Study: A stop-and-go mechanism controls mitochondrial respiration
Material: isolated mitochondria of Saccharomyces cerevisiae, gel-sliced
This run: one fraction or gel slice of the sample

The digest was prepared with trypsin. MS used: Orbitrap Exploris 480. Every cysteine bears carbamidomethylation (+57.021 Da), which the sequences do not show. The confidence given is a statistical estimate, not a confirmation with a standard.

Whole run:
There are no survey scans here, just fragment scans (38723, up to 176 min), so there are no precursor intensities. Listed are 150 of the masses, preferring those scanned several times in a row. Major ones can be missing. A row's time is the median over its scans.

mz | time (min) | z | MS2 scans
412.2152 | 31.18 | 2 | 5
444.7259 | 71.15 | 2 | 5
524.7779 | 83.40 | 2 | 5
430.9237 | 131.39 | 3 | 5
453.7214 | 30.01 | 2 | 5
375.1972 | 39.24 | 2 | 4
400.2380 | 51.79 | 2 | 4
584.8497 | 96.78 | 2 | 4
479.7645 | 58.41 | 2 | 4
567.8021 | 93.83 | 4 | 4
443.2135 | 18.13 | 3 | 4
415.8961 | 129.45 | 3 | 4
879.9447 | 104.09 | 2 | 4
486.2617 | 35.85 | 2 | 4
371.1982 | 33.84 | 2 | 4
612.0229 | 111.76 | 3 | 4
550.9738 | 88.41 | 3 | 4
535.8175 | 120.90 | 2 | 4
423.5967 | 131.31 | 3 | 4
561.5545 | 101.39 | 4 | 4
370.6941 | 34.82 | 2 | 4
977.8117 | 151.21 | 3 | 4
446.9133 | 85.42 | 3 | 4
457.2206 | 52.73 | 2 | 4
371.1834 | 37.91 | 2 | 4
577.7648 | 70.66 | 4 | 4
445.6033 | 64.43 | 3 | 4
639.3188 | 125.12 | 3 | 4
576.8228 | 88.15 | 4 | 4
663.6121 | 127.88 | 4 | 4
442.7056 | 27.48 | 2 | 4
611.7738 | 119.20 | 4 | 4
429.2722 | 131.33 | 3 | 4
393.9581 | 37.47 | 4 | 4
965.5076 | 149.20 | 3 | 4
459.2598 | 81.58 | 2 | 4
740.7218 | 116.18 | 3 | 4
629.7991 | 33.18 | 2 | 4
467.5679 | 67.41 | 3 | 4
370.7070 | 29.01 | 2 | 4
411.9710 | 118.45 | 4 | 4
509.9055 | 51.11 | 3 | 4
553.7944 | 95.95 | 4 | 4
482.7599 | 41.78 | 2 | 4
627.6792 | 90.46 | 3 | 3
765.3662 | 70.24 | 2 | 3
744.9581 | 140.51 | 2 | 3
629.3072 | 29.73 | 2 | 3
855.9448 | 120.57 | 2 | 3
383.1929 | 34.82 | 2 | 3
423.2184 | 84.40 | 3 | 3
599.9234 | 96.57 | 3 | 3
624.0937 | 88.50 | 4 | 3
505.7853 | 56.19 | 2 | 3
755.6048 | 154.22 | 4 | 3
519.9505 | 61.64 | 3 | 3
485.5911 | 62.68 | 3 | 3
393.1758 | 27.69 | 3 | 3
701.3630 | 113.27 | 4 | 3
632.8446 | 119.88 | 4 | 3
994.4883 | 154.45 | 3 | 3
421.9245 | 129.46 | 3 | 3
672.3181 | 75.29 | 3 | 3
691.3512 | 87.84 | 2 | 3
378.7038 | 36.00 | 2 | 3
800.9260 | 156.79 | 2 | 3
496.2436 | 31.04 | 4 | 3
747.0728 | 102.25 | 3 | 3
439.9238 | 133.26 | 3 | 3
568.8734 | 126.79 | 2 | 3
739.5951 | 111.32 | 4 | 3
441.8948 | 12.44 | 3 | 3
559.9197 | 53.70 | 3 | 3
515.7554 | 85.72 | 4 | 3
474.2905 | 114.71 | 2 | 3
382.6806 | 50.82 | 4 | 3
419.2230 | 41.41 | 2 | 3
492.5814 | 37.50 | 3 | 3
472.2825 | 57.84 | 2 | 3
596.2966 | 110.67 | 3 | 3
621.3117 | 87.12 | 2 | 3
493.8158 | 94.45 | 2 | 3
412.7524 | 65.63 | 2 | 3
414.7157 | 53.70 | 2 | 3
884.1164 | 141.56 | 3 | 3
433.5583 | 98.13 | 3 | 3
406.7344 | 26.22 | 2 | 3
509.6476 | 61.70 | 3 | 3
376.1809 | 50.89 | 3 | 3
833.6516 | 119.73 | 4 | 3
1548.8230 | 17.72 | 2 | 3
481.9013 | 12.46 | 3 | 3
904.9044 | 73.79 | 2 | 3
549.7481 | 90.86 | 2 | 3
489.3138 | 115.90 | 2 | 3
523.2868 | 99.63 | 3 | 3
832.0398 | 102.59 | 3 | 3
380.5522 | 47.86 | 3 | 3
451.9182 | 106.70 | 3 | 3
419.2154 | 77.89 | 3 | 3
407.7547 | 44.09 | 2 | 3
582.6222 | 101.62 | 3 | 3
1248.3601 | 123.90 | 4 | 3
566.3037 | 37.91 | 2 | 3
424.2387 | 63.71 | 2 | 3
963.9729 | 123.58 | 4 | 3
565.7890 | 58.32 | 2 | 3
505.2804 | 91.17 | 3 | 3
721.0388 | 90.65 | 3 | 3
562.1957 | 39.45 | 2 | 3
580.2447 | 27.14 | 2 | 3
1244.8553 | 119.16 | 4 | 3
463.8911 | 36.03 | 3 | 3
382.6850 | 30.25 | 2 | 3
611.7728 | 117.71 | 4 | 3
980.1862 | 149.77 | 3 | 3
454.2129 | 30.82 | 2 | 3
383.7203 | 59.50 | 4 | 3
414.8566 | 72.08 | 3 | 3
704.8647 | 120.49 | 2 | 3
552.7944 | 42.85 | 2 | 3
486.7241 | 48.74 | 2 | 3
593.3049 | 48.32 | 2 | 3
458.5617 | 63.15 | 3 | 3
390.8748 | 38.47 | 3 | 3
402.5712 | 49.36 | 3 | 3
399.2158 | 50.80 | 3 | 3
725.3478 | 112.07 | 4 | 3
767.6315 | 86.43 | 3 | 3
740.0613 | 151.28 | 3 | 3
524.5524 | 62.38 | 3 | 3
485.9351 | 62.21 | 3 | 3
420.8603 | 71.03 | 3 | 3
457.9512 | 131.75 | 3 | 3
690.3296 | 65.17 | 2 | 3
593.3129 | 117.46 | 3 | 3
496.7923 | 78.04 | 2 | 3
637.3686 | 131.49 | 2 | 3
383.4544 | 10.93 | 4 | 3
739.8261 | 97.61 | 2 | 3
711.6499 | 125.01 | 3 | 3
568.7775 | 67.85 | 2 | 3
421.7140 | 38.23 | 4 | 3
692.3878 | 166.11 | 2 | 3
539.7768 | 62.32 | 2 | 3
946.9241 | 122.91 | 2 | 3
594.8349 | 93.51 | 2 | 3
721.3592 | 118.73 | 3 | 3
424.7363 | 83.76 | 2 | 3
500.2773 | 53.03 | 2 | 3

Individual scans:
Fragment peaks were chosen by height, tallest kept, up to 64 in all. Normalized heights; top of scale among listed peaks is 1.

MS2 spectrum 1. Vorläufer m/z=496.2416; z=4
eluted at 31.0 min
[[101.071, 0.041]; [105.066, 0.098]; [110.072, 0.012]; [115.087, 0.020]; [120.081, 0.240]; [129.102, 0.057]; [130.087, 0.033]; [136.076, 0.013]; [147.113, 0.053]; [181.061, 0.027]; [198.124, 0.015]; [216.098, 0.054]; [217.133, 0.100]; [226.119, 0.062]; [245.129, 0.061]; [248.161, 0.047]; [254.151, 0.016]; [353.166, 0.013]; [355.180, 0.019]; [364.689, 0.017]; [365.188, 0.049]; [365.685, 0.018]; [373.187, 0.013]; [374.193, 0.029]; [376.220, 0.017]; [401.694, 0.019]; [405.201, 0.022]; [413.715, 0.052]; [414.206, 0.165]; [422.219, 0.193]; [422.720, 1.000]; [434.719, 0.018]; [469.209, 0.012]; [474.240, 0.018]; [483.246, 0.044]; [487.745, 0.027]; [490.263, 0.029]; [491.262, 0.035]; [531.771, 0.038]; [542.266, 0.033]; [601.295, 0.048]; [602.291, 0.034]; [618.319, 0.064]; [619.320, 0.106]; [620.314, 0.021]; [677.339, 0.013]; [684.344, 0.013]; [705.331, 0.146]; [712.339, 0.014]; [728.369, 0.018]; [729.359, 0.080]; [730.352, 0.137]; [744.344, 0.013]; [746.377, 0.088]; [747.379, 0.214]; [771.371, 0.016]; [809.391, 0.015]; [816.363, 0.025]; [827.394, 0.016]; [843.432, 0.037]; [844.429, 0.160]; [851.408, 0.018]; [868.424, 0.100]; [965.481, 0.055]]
Possible sequences:
* SQYSRPSNPPPSSAHQNK: very likely, 90%
From: Lipid-anchored plasma membrane protein CPP1 (CPP1, P38216)
Peak assignments:
101.071,imm Q
110.072,imm H
129.102,y1-18
130.087,y1-17
136.076,imm Y
147.113,y1
216.098,b2
434.719,y8(2+)
474.240,y9-18(2+)
483.246,y9(2+)
531.771,y10(2+)
684.344,y6
771.371,y7
851.408,y8-17
868.424,y8
965.481,y9
Likely interfering peptide: FPQQNQTK (2+), giving b2 245.129, y2 248.161, b3 373.187, y3 376.220, y4 490.263, y5 618.319, y6 746.377, y7 843.432

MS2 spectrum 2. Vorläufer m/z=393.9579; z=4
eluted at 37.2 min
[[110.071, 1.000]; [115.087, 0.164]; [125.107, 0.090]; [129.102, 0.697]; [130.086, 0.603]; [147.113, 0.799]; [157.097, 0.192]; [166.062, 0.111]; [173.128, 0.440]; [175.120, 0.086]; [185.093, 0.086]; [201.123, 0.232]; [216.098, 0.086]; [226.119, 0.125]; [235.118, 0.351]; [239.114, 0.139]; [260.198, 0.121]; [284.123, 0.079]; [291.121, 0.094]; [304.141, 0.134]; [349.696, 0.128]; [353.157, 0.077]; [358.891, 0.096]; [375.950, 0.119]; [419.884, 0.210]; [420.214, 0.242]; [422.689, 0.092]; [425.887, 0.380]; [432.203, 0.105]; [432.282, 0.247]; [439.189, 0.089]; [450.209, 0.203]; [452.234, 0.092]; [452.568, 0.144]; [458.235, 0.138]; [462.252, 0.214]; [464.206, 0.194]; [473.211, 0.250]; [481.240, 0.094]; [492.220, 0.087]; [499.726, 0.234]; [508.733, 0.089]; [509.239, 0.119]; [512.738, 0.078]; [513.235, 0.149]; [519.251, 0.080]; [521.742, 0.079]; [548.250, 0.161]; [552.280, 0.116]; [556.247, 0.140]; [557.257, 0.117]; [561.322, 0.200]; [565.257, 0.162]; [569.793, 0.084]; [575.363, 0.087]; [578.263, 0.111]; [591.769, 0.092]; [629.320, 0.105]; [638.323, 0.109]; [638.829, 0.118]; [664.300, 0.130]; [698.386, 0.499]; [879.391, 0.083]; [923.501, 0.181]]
Possible sequences:
* LSPHTNPQHETAIK: near certain, 99%
From: NGG1-interacting factor 3 (NIF3, P53081)
Peak assignments:
110.071,imm H
129.102,y1-18
130.086,y1-17
147.113,y1
157.097,int SP-28
173.128,a2
185.093,int SP
201.123,b2
216.098,int TN
226.119,int PQ
235.118,int PH
239.114,int HT
260.198,y2
349.696,y6(2+)
353.157,int HTN
425.887,y11(3+)
432.282,y4
450.209,int PHTN
458.235,y12(3+)
462.252,y8(2+)
492.220,int PQHE
561.322,y5
569.793,y10(2+)
629.320,y11-18(2+)
638.323,y11(2+)
638.829,y11(2+) iso1
698.386,y6
923.501,y8

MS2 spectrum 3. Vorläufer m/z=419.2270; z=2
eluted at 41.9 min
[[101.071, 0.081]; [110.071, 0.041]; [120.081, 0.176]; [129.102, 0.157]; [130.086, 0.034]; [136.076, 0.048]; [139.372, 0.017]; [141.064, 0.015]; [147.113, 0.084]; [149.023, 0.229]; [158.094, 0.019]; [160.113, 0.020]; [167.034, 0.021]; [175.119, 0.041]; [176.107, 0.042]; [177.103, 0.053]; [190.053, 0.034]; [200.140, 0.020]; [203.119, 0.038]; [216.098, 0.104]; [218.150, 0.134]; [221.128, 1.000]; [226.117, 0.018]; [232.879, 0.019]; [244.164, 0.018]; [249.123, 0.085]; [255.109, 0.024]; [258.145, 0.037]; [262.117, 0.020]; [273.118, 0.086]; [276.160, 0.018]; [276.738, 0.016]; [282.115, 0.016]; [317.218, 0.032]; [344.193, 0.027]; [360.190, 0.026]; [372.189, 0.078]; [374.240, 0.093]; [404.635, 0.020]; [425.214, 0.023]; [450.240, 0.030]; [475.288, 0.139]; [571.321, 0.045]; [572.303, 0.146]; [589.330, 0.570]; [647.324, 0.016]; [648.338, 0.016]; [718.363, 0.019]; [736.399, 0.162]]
Possible sequences:
* TFNTGVAK: near certain, 99%
From: Small ribosomal subunit protein uS7m (RSM7, P47150)
Peak assignments:
120.081,imm F
129.102,y1-18
130.086,y1-17
147.113,y1
200.140,y2-18
216.098,int NT
218.150,y2
221.128,a2
249.123,b2
255.109,int NTG-18
258.145,int TGV
262.117,int FN
273.118,int NTG
317.218,y3
360.190,y7-17(2+)
372.189,int NTGV
374.240,y4
475.288,y5
571.321,y6-18
572.303,y6-17
589.330,y6
736.399,y7

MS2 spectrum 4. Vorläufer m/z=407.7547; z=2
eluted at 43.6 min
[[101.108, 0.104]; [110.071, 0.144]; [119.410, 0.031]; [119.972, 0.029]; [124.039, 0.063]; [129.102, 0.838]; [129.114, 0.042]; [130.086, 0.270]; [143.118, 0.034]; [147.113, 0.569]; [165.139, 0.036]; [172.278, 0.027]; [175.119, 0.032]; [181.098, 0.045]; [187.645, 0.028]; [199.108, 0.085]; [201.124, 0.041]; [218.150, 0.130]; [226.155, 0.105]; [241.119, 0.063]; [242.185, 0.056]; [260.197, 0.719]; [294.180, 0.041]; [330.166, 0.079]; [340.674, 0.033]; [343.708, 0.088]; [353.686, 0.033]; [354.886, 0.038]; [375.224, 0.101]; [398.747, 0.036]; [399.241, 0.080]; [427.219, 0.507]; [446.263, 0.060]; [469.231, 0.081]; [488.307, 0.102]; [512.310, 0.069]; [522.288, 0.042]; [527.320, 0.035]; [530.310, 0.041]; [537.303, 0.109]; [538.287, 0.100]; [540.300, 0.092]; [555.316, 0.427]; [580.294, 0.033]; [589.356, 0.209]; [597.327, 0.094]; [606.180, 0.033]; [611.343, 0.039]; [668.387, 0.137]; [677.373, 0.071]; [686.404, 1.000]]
Possible sequences:
* KPTIDLK: near certain, 99%
From: Cytochrome oxidase assembly protein SHY1 (SHY1, P53266)
Peak assignments:
101.108,a1
129.102,y1-18
130.086,y1-17
147.113,y1
181.098,int PT-18
199.108,int PT
226.155,b2
242.185,y2-18
260.197,y2
330.166,int TID
343.708,y6(2+)
375.224,y3
398.747,p-18(2+)
399.241,p-17(2+)
427.219,int PTID
488.307,y4
527.320,a5
537.303,b5-18
538.287,b5-17
540.300,int PTIDL
555.316,b5
589.356,y5
686.404,y6

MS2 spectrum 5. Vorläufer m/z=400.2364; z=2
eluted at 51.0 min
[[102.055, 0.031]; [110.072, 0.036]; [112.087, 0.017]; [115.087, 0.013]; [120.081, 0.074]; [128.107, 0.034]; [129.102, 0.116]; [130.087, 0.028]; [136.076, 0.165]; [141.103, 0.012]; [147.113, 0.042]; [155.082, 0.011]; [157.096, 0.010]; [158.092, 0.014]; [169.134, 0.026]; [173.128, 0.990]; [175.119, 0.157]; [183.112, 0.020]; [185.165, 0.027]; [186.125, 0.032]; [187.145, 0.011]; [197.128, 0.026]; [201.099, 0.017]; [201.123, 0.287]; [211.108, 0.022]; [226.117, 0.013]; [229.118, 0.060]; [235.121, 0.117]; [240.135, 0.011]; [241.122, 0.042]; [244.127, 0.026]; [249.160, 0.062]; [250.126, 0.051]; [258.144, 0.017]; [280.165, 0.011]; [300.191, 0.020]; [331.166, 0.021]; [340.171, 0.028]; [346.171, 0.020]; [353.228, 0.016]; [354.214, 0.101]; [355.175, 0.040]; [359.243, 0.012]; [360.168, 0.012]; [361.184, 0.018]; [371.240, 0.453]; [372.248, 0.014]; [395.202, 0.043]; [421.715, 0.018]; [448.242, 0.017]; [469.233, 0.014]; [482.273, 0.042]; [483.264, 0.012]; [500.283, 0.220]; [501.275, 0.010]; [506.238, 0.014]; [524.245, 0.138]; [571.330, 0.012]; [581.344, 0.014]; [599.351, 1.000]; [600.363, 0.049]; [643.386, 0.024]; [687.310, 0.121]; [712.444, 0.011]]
Possible sequences:
* SIVEPVR: near certain, 99%
From: External NADH-ubiquinone oxidoreductase 1, mitochondrial (NDE1, P40215) (or a close relative)
Peak assignments:
102.055,imm E
112.087,imm R-17
158.092,y1-17
169.134,int PV-28
173.128,a2
175.119,y1
183.112,b2-18
197.128,int PV
201.123,b2
211.108,int VE-18
229.118,int VE
300.191,b3
353.228,y3-18
354.214,y3-17
371.240,y3
482.273,y4-18
500.283,y4
581.344,y5-18
599.351,y5

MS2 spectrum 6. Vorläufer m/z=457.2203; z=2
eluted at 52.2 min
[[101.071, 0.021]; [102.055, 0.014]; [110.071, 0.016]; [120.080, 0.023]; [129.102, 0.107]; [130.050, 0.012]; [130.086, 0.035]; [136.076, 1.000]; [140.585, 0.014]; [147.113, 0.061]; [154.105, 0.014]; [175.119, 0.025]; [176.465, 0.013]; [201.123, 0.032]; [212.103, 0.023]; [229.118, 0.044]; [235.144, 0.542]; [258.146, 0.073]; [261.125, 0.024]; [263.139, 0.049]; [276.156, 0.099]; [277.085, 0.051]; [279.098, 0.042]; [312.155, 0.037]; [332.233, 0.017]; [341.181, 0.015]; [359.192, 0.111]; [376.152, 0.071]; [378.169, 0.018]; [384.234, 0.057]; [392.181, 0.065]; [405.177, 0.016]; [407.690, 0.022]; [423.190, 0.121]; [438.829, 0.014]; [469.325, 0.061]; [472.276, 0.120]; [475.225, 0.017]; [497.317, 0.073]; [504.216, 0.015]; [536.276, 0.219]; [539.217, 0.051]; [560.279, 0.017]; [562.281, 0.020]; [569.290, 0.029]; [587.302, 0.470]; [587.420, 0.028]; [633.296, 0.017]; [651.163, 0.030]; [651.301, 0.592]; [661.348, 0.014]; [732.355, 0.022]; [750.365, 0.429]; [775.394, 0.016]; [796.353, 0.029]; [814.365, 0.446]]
Possible sequences:
* VYDLM[Oxidation]EK: near certain, 99%
From: Alcohol dehydrogenase 3, mitochondrial (ADH3, P07246)
Peak assignments:
102.055,imm E
129.102,y1-18
130.086,y1-17
136.076,imm Y
147.113,y1
201.123,int DL-28
229.118,int DL
235.144,a2
258.146,y2-18
261.125,int LM[Oxidation]
263.139,b2
276.156,y2
277.085,int M[Oxidation]E
279.098,int YD
359.192,y3-64
376.152,int DLM[Oxidation]
378.169,b3
392.181,int YDL
405.177,y3-18
407.690,y6(2+)
423.190,y3
472.276,y4-64
536.276,y4
539.217,int YDLM[Oxidation]
587.302,y5-64
633.296,y5-18
651.301,y5
750.365,y6-64
796.353,y6-18
814.365,y6

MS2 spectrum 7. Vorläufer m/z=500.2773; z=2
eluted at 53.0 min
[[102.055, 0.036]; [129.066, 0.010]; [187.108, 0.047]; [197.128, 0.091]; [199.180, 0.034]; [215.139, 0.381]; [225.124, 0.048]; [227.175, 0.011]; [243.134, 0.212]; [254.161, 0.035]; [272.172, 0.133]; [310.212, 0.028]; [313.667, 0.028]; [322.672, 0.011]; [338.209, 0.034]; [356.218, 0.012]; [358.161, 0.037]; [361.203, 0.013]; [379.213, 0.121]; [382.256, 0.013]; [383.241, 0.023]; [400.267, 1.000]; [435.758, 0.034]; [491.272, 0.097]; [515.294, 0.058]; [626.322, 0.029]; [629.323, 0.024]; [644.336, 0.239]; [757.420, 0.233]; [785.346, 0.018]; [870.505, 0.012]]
Possible sequences:
* ELIEDPRK: near certain, 99%
From: Dihydrolipoyllysine-residue succinyltransferase component of 2-oxoglutarate dehydrogenase complex, mitochondrial (KGD2, P19262)
Peak assignments:
102.055,a1
199.180,int LI-28
215.139,a2
225.124,b2-18
227.175,int LI
243.134,b2
254.161,int PR
313.667,y5-18(2+)
322.672,y5(2+)
338.209,b3-18
356.218,b3
358.161,int IED
379.213,y6(2+)
382.256,y3-18
383.241,y3-17
400.267,y3
435.758,y7(2+)
491.272,p-18(2+)
515.294,y4
626.322,y5-18
644.336,y5
757.420,y6
870.505,y7

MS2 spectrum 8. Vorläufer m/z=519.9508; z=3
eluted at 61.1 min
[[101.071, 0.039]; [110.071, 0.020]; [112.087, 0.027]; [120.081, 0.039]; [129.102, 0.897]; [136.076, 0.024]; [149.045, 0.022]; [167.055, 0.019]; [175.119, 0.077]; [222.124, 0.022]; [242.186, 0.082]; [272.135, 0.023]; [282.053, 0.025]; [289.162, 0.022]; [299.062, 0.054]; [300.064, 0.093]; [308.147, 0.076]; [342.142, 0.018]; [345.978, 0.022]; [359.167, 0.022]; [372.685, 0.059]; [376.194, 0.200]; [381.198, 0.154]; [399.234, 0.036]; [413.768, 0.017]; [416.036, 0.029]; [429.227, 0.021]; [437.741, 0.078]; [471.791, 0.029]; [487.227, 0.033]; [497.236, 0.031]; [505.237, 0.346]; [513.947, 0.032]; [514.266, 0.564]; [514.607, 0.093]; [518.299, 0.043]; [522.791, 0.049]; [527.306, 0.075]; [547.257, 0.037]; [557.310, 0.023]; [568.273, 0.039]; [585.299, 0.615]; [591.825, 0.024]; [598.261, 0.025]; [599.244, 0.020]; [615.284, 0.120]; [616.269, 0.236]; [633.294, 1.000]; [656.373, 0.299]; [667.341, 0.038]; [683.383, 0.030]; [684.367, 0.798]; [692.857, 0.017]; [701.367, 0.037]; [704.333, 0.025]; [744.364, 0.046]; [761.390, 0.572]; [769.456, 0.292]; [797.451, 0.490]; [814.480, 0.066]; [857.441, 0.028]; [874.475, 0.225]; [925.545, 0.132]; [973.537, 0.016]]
Possible sequences:
* RLEDAVLKQESNR: near certain, 99%
From: Mitochondrial inner membrane m-AAA protease component YTA12 (YTA12, P40341)
Peak assignments:
101.071,imm Q
112.087,imm R-17
175.119,y1
242.186,int LK
272.135,y2-17
289.162,y2
308.147,y5-18(2+)
359.167,y3-17
372.685,y6-17(2+)
376.194,y3
381.198,y6(2+)
399.234,b3
429.227,y7-17(2+)
437.741,y7(2+)
487.227,y4-18
497.236,b4-17
505.237,y4
513.947,p-18(3+)
514.266,b4
518.299,b9-18(2+)
522.791,y9(2+)
527.306,b9(2+)
568.273,b5-17
585.299,b5
591.825,b10(2+)
615.284,y5-18
616.269,y5-17
633.294,y5
656.373,a6
667.341,b6-17
684.367,b6
692.857,y12-17(2+)
701.367,y12(2+)
744.364,y6-17
761.390,y6
769.456,a7
797.451,b7
857.441,y7-17
874.475,y7
925.545,b8
973.537,y8

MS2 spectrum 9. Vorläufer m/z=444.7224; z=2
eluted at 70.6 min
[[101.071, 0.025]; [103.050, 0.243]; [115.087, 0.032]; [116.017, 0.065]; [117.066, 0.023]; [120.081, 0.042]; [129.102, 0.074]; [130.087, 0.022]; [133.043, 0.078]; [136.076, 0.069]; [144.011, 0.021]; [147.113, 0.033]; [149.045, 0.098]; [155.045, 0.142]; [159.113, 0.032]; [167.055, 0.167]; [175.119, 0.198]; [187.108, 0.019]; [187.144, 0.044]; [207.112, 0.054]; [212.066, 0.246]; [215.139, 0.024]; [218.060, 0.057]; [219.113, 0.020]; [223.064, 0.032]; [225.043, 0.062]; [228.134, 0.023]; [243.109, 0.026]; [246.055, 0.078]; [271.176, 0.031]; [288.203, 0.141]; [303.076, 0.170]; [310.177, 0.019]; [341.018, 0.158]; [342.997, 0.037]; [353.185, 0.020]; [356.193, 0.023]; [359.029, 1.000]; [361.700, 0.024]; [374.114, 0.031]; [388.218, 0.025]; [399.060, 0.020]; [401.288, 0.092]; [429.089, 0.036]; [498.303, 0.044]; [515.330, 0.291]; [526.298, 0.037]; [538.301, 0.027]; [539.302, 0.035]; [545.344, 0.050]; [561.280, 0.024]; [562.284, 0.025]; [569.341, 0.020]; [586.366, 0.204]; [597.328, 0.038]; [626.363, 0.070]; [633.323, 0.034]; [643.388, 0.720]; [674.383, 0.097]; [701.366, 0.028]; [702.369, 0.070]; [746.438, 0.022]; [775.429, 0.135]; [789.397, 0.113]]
Possible sequences:
* [Formyl]-GCGANILR: very likely, 90%
From: ADP,ATP carrier protein 2 (PET9, P18239) (or a close relative)
Peak assignments:
133.043,imm C(cam)
175.119,y1
218.060,a2
243.109,int GAN
246.055,b2
271.176,y2-17
288.203,y2
303.076,b3
356.193,int GANI
374.114,b4
401.288,y3
498.303,y4-17
515.330,y4
569.341,y5-17
586.366,y5
626.363,y6-17
643.388,y6

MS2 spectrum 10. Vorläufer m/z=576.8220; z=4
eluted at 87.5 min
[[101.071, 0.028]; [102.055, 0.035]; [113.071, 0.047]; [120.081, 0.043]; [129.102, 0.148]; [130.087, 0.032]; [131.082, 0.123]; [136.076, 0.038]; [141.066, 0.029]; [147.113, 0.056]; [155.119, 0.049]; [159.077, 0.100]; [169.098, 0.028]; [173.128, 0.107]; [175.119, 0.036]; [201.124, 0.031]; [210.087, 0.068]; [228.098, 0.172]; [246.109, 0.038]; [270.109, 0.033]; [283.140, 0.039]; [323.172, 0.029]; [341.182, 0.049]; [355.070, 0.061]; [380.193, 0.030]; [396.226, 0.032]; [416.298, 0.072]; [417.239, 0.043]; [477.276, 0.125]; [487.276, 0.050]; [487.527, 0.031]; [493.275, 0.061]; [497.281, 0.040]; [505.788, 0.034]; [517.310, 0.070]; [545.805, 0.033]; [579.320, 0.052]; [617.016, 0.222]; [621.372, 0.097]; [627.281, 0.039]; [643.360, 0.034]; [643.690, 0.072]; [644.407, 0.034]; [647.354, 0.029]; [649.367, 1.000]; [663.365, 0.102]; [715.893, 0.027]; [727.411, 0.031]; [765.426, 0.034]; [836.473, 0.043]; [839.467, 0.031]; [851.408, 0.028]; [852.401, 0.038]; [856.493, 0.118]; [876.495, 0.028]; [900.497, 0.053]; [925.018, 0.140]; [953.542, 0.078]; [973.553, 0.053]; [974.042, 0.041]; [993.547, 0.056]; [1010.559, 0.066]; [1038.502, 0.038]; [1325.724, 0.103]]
Possible sequences:
* ASSLPPNALKPAFGPPDKVAAQK: near certain, 99%
From: Cytochrome c oxidase subunit 13, mitochondrial (COX13, P32799)
Peak assignments:
101.071,imm Q
120.081,imm F
129.102,y1-18
130.087,y1-17
131.082,a2
141.066,b2-18
147.113,y1
159.077,b2
169.098,int PA
173.128,int SL-28
201.124,int SL
228.098,b3-18
246.109,b3
283.140,int PNA
341.182,b4-18
380.193,int PPNA
396.226,int PNAL
477.276,y9(2+)
493.275,int PPNAL
505.788,y10(2+)
579.320,y11(2+)
617.016,y18(3+)
621.372,int PPNALK
644.407,y6
649.367,y19(3+)
663.365,y13(2+)
715.893,b15-18(2+)
727.411,y14(2+)
839.467,y8-17
856.493,y8
876.495,y17(2+)
925.018,y18(2+)
953.542,y9
973.553,y19(2+)
993.547,y10-17
1010.559,y10
1325.724,y13

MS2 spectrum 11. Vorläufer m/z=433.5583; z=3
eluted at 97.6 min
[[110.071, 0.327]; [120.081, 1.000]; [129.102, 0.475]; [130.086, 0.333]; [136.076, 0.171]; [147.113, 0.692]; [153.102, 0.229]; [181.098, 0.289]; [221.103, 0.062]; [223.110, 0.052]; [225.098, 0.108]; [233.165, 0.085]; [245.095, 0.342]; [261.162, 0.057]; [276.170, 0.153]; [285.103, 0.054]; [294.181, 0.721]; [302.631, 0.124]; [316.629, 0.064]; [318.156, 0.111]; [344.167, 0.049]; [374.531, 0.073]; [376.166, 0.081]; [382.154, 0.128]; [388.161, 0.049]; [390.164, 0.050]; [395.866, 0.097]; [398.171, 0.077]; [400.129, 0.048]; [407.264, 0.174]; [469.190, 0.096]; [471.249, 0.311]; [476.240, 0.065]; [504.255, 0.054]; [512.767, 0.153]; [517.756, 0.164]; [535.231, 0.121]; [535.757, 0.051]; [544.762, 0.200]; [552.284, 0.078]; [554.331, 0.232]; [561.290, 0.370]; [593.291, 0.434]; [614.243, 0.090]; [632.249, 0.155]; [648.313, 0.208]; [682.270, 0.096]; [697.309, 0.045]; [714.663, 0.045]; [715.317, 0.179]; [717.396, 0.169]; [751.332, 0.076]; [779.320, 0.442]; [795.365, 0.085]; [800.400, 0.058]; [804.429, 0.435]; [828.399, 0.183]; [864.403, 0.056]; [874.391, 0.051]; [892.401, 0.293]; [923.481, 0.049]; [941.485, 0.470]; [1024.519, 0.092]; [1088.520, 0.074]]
Possible sequences:
* IPM[Oxidation]HSYFIFK: near certain, 99%
From: Intron-encoded RNA maturase bI4 (BI4, P03879) (or a close relative)
Peak assignments:
110.071,imm H
120.081,imm F
129.102,y1-18
130.086,y1-17
136.076,imm Y
147.113,y1
225.098,int HS
245.095,int PM[Oxidation]
276.170,y2-18
285.103,int M[Oxidation]H
294.181,y2
382.154,int PM[Oxidation]H
388.161,int HSY
395.866,y9(3+)
398.171,int SYF
407.264,y3
469.190,int PM[Oxidation]HS
471.249,y7(2+)
512.767,y8-64(2+)
535.231,int HSYF
535.757,y8-18(2+)
544.762,y8(2+)
554.331,y4
561.290,y9-64(2+)
593.291,y9(2+)
632.249,int PM[Oxidation]HSY
717.396,y5
779.320,int PM[Oxidation]HSYF
804.429,y6
828.399,b7-64
864.403,a7
874.391,b7-18
892.401,b7
923.481,y7-18
941.485,y7
1024.519,y8-64
1088.520,y8

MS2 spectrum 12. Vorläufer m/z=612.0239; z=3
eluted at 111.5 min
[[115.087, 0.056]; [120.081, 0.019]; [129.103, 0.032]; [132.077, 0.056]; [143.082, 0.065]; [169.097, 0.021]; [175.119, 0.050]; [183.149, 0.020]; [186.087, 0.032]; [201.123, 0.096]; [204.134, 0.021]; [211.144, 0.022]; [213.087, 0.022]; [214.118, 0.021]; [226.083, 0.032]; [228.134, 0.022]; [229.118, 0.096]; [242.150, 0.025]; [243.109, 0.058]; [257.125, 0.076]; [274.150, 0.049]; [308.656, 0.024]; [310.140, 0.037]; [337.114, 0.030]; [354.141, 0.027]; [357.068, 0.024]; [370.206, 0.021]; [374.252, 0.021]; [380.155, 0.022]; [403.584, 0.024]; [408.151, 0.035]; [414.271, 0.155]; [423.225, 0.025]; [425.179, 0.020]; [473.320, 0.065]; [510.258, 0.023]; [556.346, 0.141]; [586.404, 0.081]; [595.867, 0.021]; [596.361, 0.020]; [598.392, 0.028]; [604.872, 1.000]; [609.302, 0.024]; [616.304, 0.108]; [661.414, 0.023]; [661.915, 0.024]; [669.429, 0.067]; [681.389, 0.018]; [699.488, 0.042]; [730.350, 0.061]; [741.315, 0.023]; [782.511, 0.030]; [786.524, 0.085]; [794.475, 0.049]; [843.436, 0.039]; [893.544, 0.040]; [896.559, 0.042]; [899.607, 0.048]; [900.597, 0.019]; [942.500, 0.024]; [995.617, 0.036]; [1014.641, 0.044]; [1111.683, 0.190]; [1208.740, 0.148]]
Possible sequences:
* AANQGALPPDLSLIVKAR: near certain, 99%
From: Cytochrome c1, heme protein, mitochondrial (CYT1, P07143)
Peak assignments:
115.087,a2
143.082,b2
175.119,y1
183.149,int LP-28
186.087,int AN
201.123,int LS
211.144,int LP
213.087,int PD
229.118,int DL
242.150,int GAL
243.109,int NQ
257.125,b3
310.140,int PPD
370.206,int QGAL
374.252,y3
423.225,int LPPD
425.179,b5-17
473.320,y4
510.258,int PPDLS
556.346,y10(2+)
586.404,y5
595.867,y11-18(2+)
596.361,y11-17(2+)
604.872,y11(2+)
609.302,b7-17
661.414,y12(2+)
661.915,y12(2+) iso1
699.488,y6
786.524,y7
899.607,y8
1014.641,y9
1111.683,y10
1208.740,y11

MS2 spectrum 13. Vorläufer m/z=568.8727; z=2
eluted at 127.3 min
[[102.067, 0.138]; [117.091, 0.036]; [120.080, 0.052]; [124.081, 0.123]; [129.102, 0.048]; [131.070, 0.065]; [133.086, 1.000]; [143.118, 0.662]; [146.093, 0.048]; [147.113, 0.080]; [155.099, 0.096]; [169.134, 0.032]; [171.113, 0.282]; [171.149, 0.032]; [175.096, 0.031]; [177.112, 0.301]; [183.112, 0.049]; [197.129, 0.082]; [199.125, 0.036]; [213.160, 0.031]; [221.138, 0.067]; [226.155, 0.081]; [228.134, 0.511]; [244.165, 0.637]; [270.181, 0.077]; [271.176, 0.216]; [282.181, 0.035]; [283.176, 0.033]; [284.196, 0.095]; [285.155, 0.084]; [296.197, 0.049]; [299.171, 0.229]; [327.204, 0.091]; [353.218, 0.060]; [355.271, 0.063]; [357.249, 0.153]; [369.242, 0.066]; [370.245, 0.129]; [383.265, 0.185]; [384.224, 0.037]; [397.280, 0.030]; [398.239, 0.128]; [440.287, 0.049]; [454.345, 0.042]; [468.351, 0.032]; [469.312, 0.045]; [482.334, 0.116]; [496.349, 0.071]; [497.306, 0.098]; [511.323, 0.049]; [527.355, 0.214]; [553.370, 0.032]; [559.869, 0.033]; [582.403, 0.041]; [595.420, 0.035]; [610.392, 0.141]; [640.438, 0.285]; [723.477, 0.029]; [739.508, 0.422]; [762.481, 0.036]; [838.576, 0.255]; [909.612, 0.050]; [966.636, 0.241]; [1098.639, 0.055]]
Possible sequences:
* GLGAVVIGIIPK: near certain, 99%
From: Succinate/fumarate mitochondrial transporter (SFC1, P33303)
Peak assignments:
129.102,y1-18
143.118,a2
147.113,y1
171.113,b2
213.160,int VI
226.155,y2-18
228.134,b3
244.165,y2
270.181,int AVV
271.176,a4
284.196,int IGI
299.171,b4
327.204,int GAVV
357.249,y3
370.245,a5
383.265,int AVVI
397.280,int IGII
398.239,b5
469.312,a6
497.306,b6
527.355,y5
559.869,p-18(2+)
610.392,b7
640.438,y6
739.508,y7
762.481,b9-18
838.576,y8
909.612,y9
966.636,y10

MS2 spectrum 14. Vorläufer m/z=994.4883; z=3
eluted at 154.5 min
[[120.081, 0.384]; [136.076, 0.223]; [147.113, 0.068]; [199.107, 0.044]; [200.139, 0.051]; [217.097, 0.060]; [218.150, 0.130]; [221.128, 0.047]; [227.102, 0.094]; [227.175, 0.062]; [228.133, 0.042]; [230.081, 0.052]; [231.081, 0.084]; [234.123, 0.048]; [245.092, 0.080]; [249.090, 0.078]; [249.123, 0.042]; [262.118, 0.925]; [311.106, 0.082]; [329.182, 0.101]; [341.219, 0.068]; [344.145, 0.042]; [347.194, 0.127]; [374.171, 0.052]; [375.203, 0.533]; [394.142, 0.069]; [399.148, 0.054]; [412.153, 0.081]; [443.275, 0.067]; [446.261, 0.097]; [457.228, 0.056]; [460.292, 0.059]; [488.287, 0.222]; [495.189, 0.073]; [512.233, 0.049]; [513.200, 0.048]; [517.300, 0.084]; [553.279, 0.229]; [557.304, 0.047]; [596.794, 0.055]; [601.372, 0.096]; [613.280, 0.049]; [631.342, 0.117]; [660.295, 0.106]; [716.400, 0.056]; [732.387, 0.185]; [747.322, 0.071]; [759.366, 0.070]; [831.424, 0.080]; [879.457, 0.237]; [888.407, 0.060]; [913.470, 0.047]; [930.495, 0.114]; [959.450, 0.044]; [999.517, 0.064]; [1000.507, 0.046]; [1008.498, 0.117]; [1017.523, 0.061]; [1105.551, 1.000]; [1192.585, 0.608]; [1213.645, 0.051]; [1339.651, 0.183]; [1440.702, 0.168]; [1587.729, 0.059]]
Possible sequences:
* FNILLDDVSITYM[Oxidation]TFSPEFTNAVEAK: near certain, 99%
From: Prohibitin-2 (PHB2, P50085)
Peak assignments:
120.081,imm F
136.076,imm Y
147.113,y1
199.107,int PE-28
200.139,y2-18
218.150,y2
221.128,int TF-28
227.102,int PE
227.175,int IL
228.133,int NI
231.081,int M[Oxidation]T-18
234.123,a2
245.092,b2-17
249.090,int M[Oxidation]T
249.123,int TF
262.118,b2
311.106,int YM[Oxidation]
329.182,y3-18
341.219,int NIL
344.145,int LDD
347.194,y3
374.171,int PEF
375.203,b3
394.142,int TYM[Oxidation]-18
412.153,int TYM[Oxidation]
446.261,y4
457.228,int LLDD
460.292,a4
488.287,b4
513.200,int TYM[Oxidation]T
517.300,y5
553.279,y10(2+)
596.794,y11(2+)
601.372,b5
631.342,y6
660.295,int PEFTNA
716.400,b6
732.387,y7
831.424,b7
879.457,y8
913.470,b8-17
930.495,b8
999.517,b9-18
1000.507,b9-17
1008.498,y9
1017.523,b9
1105.551,y10
1192.585,y11
1213.645,b11-18
1339.651,y12
1440.702,y13
1587.729,y14

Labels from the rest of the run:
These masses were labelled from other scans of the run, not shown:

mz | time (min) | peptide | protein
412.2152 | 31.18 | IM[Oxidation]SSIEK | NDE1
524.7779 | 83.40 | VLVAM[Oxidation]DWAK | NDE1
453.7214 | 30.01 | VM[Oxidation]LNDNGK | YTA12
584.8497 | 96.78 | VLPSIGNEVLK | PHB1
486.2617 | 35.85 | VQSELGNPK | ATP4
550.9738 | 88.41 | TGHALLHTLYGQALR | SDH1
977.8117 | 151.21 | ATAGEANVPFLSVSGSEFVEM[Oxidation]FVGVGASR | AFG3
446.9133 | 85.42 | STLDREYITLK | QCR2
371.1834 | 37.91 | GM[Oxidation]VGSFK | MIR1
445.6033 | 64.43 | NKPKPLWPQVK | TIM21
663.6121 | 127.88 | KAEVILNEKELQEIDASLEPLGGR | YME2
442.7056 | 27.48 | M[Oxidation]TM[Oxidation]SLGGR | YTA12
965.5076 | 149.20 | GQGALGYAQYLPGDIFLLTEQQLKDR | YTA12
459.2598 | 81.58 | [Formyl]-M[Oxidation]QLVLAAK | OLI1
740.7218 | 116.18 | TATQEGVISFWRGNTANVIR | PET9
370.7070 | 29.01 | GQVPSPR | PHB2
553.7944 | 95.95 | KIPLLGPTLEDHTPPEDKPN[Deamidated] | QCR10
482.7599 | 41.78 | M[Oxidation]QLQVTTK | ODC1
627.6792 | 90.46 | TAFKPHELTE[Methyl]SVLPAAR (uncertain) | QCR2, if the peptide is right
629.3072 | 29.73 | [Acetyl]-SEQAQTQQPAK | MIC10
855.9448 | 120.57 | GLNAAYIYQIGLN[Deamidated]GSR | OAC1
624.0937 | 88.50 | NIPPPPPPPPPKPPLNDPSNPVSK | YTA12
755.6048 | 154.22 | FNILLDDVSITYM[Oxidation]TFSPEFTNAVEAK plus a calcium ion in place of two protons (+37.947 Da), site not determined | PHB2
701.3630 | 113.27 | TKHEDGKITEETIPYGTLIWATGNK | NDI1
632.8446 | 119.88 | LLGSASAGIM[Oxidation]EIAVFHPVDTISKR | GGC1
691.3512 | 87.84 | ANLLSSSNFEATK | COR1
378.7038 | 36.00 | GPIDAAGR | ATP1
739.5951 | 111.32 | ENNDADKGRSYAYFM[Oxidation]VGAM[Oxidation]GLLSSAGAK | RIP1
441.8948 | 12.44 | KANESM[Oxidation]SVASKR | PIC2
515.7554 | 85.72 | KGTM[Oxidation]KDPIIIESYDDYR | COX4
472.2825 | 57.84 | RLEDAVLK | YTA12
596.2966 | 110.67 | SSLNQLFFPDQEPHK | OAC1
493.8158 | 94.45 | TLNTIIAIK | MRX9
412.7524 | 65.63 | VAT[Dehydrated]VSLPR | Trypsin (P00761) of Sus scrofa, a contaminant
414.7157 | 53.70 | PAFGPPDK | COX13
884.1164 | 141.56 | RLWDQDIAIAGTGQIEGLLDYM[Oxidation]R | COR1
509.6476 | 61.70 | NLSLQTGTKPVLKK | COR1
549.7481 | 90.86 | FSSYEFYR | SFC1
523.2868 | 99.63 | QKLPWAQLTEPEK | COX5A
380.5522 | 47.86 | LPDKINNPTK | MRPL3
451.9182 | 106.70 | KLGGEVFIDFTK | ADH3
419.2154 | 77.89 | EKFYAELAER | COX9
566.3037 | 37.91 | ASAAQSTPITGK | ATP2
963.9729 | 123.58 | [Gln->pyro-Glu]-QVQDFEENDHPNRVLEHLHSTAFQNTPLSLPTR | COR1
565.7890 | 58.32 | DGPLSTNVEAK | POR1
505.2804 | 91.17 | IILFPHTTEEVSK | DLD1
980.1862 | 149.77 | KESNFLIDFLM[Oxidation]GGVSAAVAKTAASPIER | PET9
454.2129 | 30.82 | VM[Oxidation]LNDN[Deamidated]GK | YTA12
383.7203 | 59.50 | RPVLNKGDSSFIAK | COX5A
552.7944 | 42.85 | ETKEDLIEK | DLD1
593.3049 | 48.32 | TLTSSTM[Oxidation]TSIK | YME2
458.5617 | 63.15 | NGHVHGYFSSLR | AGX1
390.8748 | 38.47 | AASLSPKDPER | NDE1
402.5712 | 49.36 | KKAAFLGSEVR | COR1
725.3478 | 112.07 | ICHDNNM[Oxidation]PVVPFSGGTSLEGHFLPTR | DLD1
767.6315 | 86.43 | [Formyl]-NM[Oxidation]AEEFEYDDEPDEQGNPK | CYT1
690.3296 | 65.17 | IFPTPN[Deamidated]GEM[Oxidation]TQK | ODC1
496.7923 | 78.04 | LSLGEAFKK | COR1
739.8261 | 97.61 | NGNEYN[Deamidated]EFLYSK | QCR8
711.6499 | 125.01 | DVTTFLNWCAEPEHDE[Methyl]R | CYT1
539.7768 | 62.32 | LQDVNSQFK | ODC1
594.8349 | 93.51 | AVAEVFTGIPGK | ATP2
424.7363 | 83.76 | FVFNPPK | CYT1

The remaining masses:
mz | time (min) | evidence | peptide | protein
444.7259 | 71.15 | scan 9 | [Formyl]-GCGANILR | PET9 (or a close relative)
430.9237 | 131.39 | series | probably a PEG-type polymer or detergent, in a series 44.026 Da apart in neutral mass | -
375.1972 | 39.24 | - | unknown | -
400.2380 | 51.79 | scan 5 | SIVEPVR | NDE1 (or a close relative)
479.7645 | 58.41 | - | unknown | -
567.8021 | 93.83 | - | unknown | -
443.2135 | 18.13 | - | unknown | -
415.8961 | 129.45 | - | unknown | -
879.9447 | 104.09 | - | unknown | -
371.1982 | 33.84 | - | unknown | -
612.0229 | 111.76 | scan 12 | AANQGALPPDLSLIVKAR | CYT1
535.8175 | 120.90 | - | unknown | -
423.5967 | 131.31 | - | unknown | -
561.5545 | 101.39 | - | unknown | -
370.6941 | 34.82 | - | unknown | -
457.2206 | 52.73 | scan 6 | VYDLM[Oxidation]EK | ADH3
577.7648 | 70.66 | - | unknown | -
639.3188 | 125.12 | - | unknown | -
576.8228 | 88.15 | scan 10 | ASSLPPNALKPAFGPPDKVAAQK | COX13
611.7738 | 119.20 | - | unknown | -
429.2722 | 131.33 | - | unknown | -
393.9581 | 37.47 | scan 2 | LSPHTNPQHETAIK | NIF3
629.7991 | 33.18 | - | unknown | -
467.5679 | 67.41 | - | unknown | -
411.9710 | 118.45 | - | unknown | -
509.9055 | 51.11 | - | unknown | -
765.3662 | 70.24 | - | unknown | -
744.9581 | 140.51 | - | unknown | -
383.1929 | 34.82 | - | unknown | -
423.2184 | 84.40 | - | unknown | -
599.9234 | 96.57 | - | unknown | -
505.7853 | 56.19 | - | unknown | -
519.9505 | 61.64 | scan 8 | RLEDAVLKQESNR | YTA12
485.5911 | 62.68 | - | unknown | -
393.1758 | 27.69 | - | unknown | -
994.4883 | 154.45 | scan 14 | FNILLDDVSITYM[Oxidation]TFSPEFTNAVEAK | PHB2
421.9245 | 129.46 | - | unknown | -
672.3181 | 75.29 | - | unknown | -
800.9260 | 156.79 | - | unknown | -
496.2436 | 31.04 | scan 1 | SQYSRPSNPPPSSAHQNK | CPP1
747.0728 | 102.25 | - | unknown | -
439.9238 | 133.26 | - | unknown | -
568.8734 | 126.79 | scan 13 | GLGAVVIGIIPK | SFC1
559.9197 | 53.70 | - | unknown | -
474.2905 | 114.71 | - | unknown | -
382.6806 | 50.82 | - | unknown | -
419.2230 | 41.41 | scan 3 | TFNTGVAK | RSM7
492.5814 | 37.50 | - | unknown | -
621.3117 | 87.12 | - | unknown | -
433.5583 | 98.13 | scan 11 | IPM[Oxidation]HSYFIFK | BI4 (or a close relative)
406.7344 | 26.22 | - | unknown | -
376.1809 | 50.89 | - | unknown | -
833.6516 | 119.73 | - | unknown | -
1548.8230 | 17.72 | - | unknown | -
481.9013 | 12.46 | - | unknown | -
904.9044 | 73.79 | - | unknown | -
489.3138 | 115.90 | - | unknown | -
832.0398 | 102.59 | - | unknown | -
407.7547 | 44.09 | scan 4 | KPTIDLK | SHY1
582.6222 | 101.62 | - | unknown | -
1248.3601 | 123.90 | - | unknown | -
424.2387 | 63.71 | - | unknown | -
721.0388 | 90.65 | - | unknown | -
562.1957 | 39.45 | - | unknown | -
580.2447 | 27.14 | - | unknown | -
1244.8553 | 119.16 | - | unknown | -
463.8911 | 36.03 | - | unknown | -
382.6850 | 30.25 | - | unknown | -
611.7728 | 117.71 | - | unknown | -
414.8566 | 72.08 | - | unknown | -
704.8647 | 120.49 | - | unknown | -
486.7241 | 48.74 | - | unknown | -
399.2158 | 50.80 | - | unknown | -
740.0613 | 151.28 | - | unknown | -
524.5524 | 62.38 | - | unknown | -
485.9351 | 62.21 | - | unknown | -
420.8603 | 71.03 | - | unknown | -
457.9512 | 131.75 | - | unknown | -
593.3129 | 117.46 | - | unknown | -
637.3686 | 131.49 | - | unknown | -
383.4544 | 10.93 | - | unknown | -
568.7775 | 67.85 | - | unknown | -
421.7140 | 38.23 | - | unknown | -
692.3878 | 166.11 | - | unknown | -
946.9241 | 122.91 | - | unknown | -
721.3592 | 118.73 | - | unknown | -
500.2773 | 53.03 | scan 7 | ELIEDPRK | KGD2

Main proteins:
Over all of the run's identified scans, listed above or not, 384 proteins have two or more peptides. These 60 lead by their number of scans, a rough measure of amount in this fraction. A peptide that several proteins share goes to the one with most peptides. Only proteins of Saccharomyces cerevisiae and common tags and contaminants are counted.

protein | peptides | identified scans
ADP,ATP carrier protein 2 (PET9, P18239) | 118 | 714
Cytochrome b-c1 complex subunit 2, mitochondrial (QCR2, P07257) | 130 | 704
Cytochrome b-c1 complex subunit 1, mitochondrial (COR1, P07256) | 119 | 550
ATP synthase subunit beta, mitochondrial (ATP2, P00830) | 89 | 423
ATP synthase subunit alpha, mitochondrial (ATP1, P07251) | 95 | 392
Cytochrome b-c1 complex subunit 7, mitochondrial (QCR7, P00128) | 43 | 329
Cytochrome b-c1 complex subunit Rieske, mitochondrial (RIP1, P08067) | 46 | 310
Prohibitin-2 (PHB2, P50085) | 68 | 304
Cytochrome c1, heme protein, mitochondrial (CYT1, P07143) | 38 | 300
Mitochondrial inner membrane m-AAA protease component YTA12 (YTA12, P40341) | 85 | 274
Prohibitin-1 (PHB1, P40961) | 65 | 270
Cytochrome c oxidase subunit 13, mitochondrial (COX13, P32799) | 32 | 231
Dihydrolipoyllysine-residue succinyltransferase component of 2-oxoglutarate dehydrogenase complex, mitochondrial (KGD2, P19262) | 61 | 222
Mitochondrial escape protein 2 (YME2, P32843) | 81 | 202
D-lactate dehydrogenase [cytochrome] 1, mitochondrial (DLD1, P32891) | 62 | 174
External NADH-ubiquinone oxidoreductase 1, mitochondrial (NDE1, P40215) | 57 | 156
Cytochrome c oxidase subunit 4, mitochondrial (COX4, P04037) | 42 | 156
Cytochrome c oxidase subunit 5A, mitochondrial (COX5A, P00424) | 34 | 156
Succinate dehydrogenase [ubiquinone] flavoprotein subunit, mitochondrial (SDH1, Q00711) | 54 | 140
Mitochondrial phosphate carrier protein (MIR1, P23641) | 47 | 140
Plasma membrane ATPase 1 (PMA1, P05030) | 60 | 136
Succinate/fumarate mitochondrial transporter (SFC1, P33303) | 33 | 131
Cytochrome c oxidase subunit 2 (COX2, P00410) | 28 | 129
Rotenone-insensitive NADH-ubiquinone oxidoreductase, mitochondrial (NDI1, P32340) | 44 | 128
Probable 2-methylcitrate dehydratase (PDH1, Q12428) | 48 | 123
Trypsin (P00761, Sus scrofa), a common contaminant | 16 | 120
Mitochondrial inner membrane m-AAA protease component YTA10 (AFG3, P39925) | 44 | 117
Cytochrome c oxidase subunit 6, mitochondrial (COX6, P00427) | 21 | 111
Cytochrome b-c1 complex subunit 10, mitochondrial (QCR10, P37299) | 17 | 104
Keratin, type II cytoskeletal 1 (KRT1, P04264, Homo sapiens), a common contaminant | 59 | 103
ATP synthase subunit gamma, mitochondrial (ATP3, P38077) | 35 | 100
Mitochondrial 2-oxodicarboxylate carrier 1 (ODC1, Q03028) | 32 | 96
ATP synthase subunit 5, mitochondrial (ATP5, P09457) | 29 | 92
Cytochrome b-c1 complex subunit 8, mitochondrial (QCR8, P08525) | 21 | 88
Glycerol-3-phosphate dehydrogenase, mitochondrial (GUT2, P32191) | 42 | 87
Alcohol dehydrogenase 3, mitochondrial (ADH3, P07246) | 34 | 85
2-oxoglutarate dehydrogenase, mitochondrial (KGD1, P20967) | 46 | 81
Keratin, type I cytoskeletal 10 (KRT10, P13645, Homo sapiens), a common contaminant | 43 | 81
ATP synthase subunit d, mitochondrial (ATP7, P30902) | 31 | 79
ATP synthase subunit 4, mitochondrial (ATP4, P05626) | 26 | 76
Single-stranded DNA-binding protein RIM1, mitochondrial (RIM1, P32445) | 23 | 74
High-affinity hexose transporter HXT6 (HXT6, P39003) | 25 | 72
Succinate dehydrogenase [ubiquinone] iron-sulfur subunit, mitochondrial (SDH2, P21801) | 29 | 69
MIOREX complex component 9 (MRX9, Q07349) | 28 | 69
PUP1 protein homolog (YIL077C, P40508) | 25 | 64
Keratin, type II cytoskeletal 2 epidermal (KRT2, P35908, Homo sapiens), a common contaminant | 52 | 63
Alanine--glyoxylate aminotransferase 1 (AGX1, P43567) | 26 | 63
Cytochrome c oxidase subunit 12, mitochondrial (COX12, Q01519) | 12 | 60
Small ribosomal subunit protein uS4m (NAM9, P27929) | 36 | 59
Cytochrome c oxidase subunit 9, mitochondrial (COX9, P07255) | 14 | 58
Cytochrome c oxidase subunit 1 (COX1, P00401) | 18 | 57
MICOS complex subunit MIC60 (MIC60, P36112) | 37 | 55
Keratin, type I cytoskeletal 9 (KRT9, P35527, Homo sapiens), a common contaminant | 31 | 55
Mitochondrial GTP/GDP carrier protein 1 (GGC1, P38988) | 24 | 55
Citrate/oxoglutarate carrier protein (YHM2, Q04013) | 23 | 55
Citrate synthase, mitochondrial (CIT1, P00890) | 28 | 53
MICOS complex subunit MIC10 (MIC10, Q96VH5) | 21 | 52
Mitochondrial 15S rRNA processing factor CCM1 (CCM1, P48237) | 40 | 51
Isocitrate dehydrogenase [NADP], mitochondrial (IDP1, P21954) | 31 | 51
Large ribosomal subunit protein mL44 (MRPL3, P36516) | 27 | 49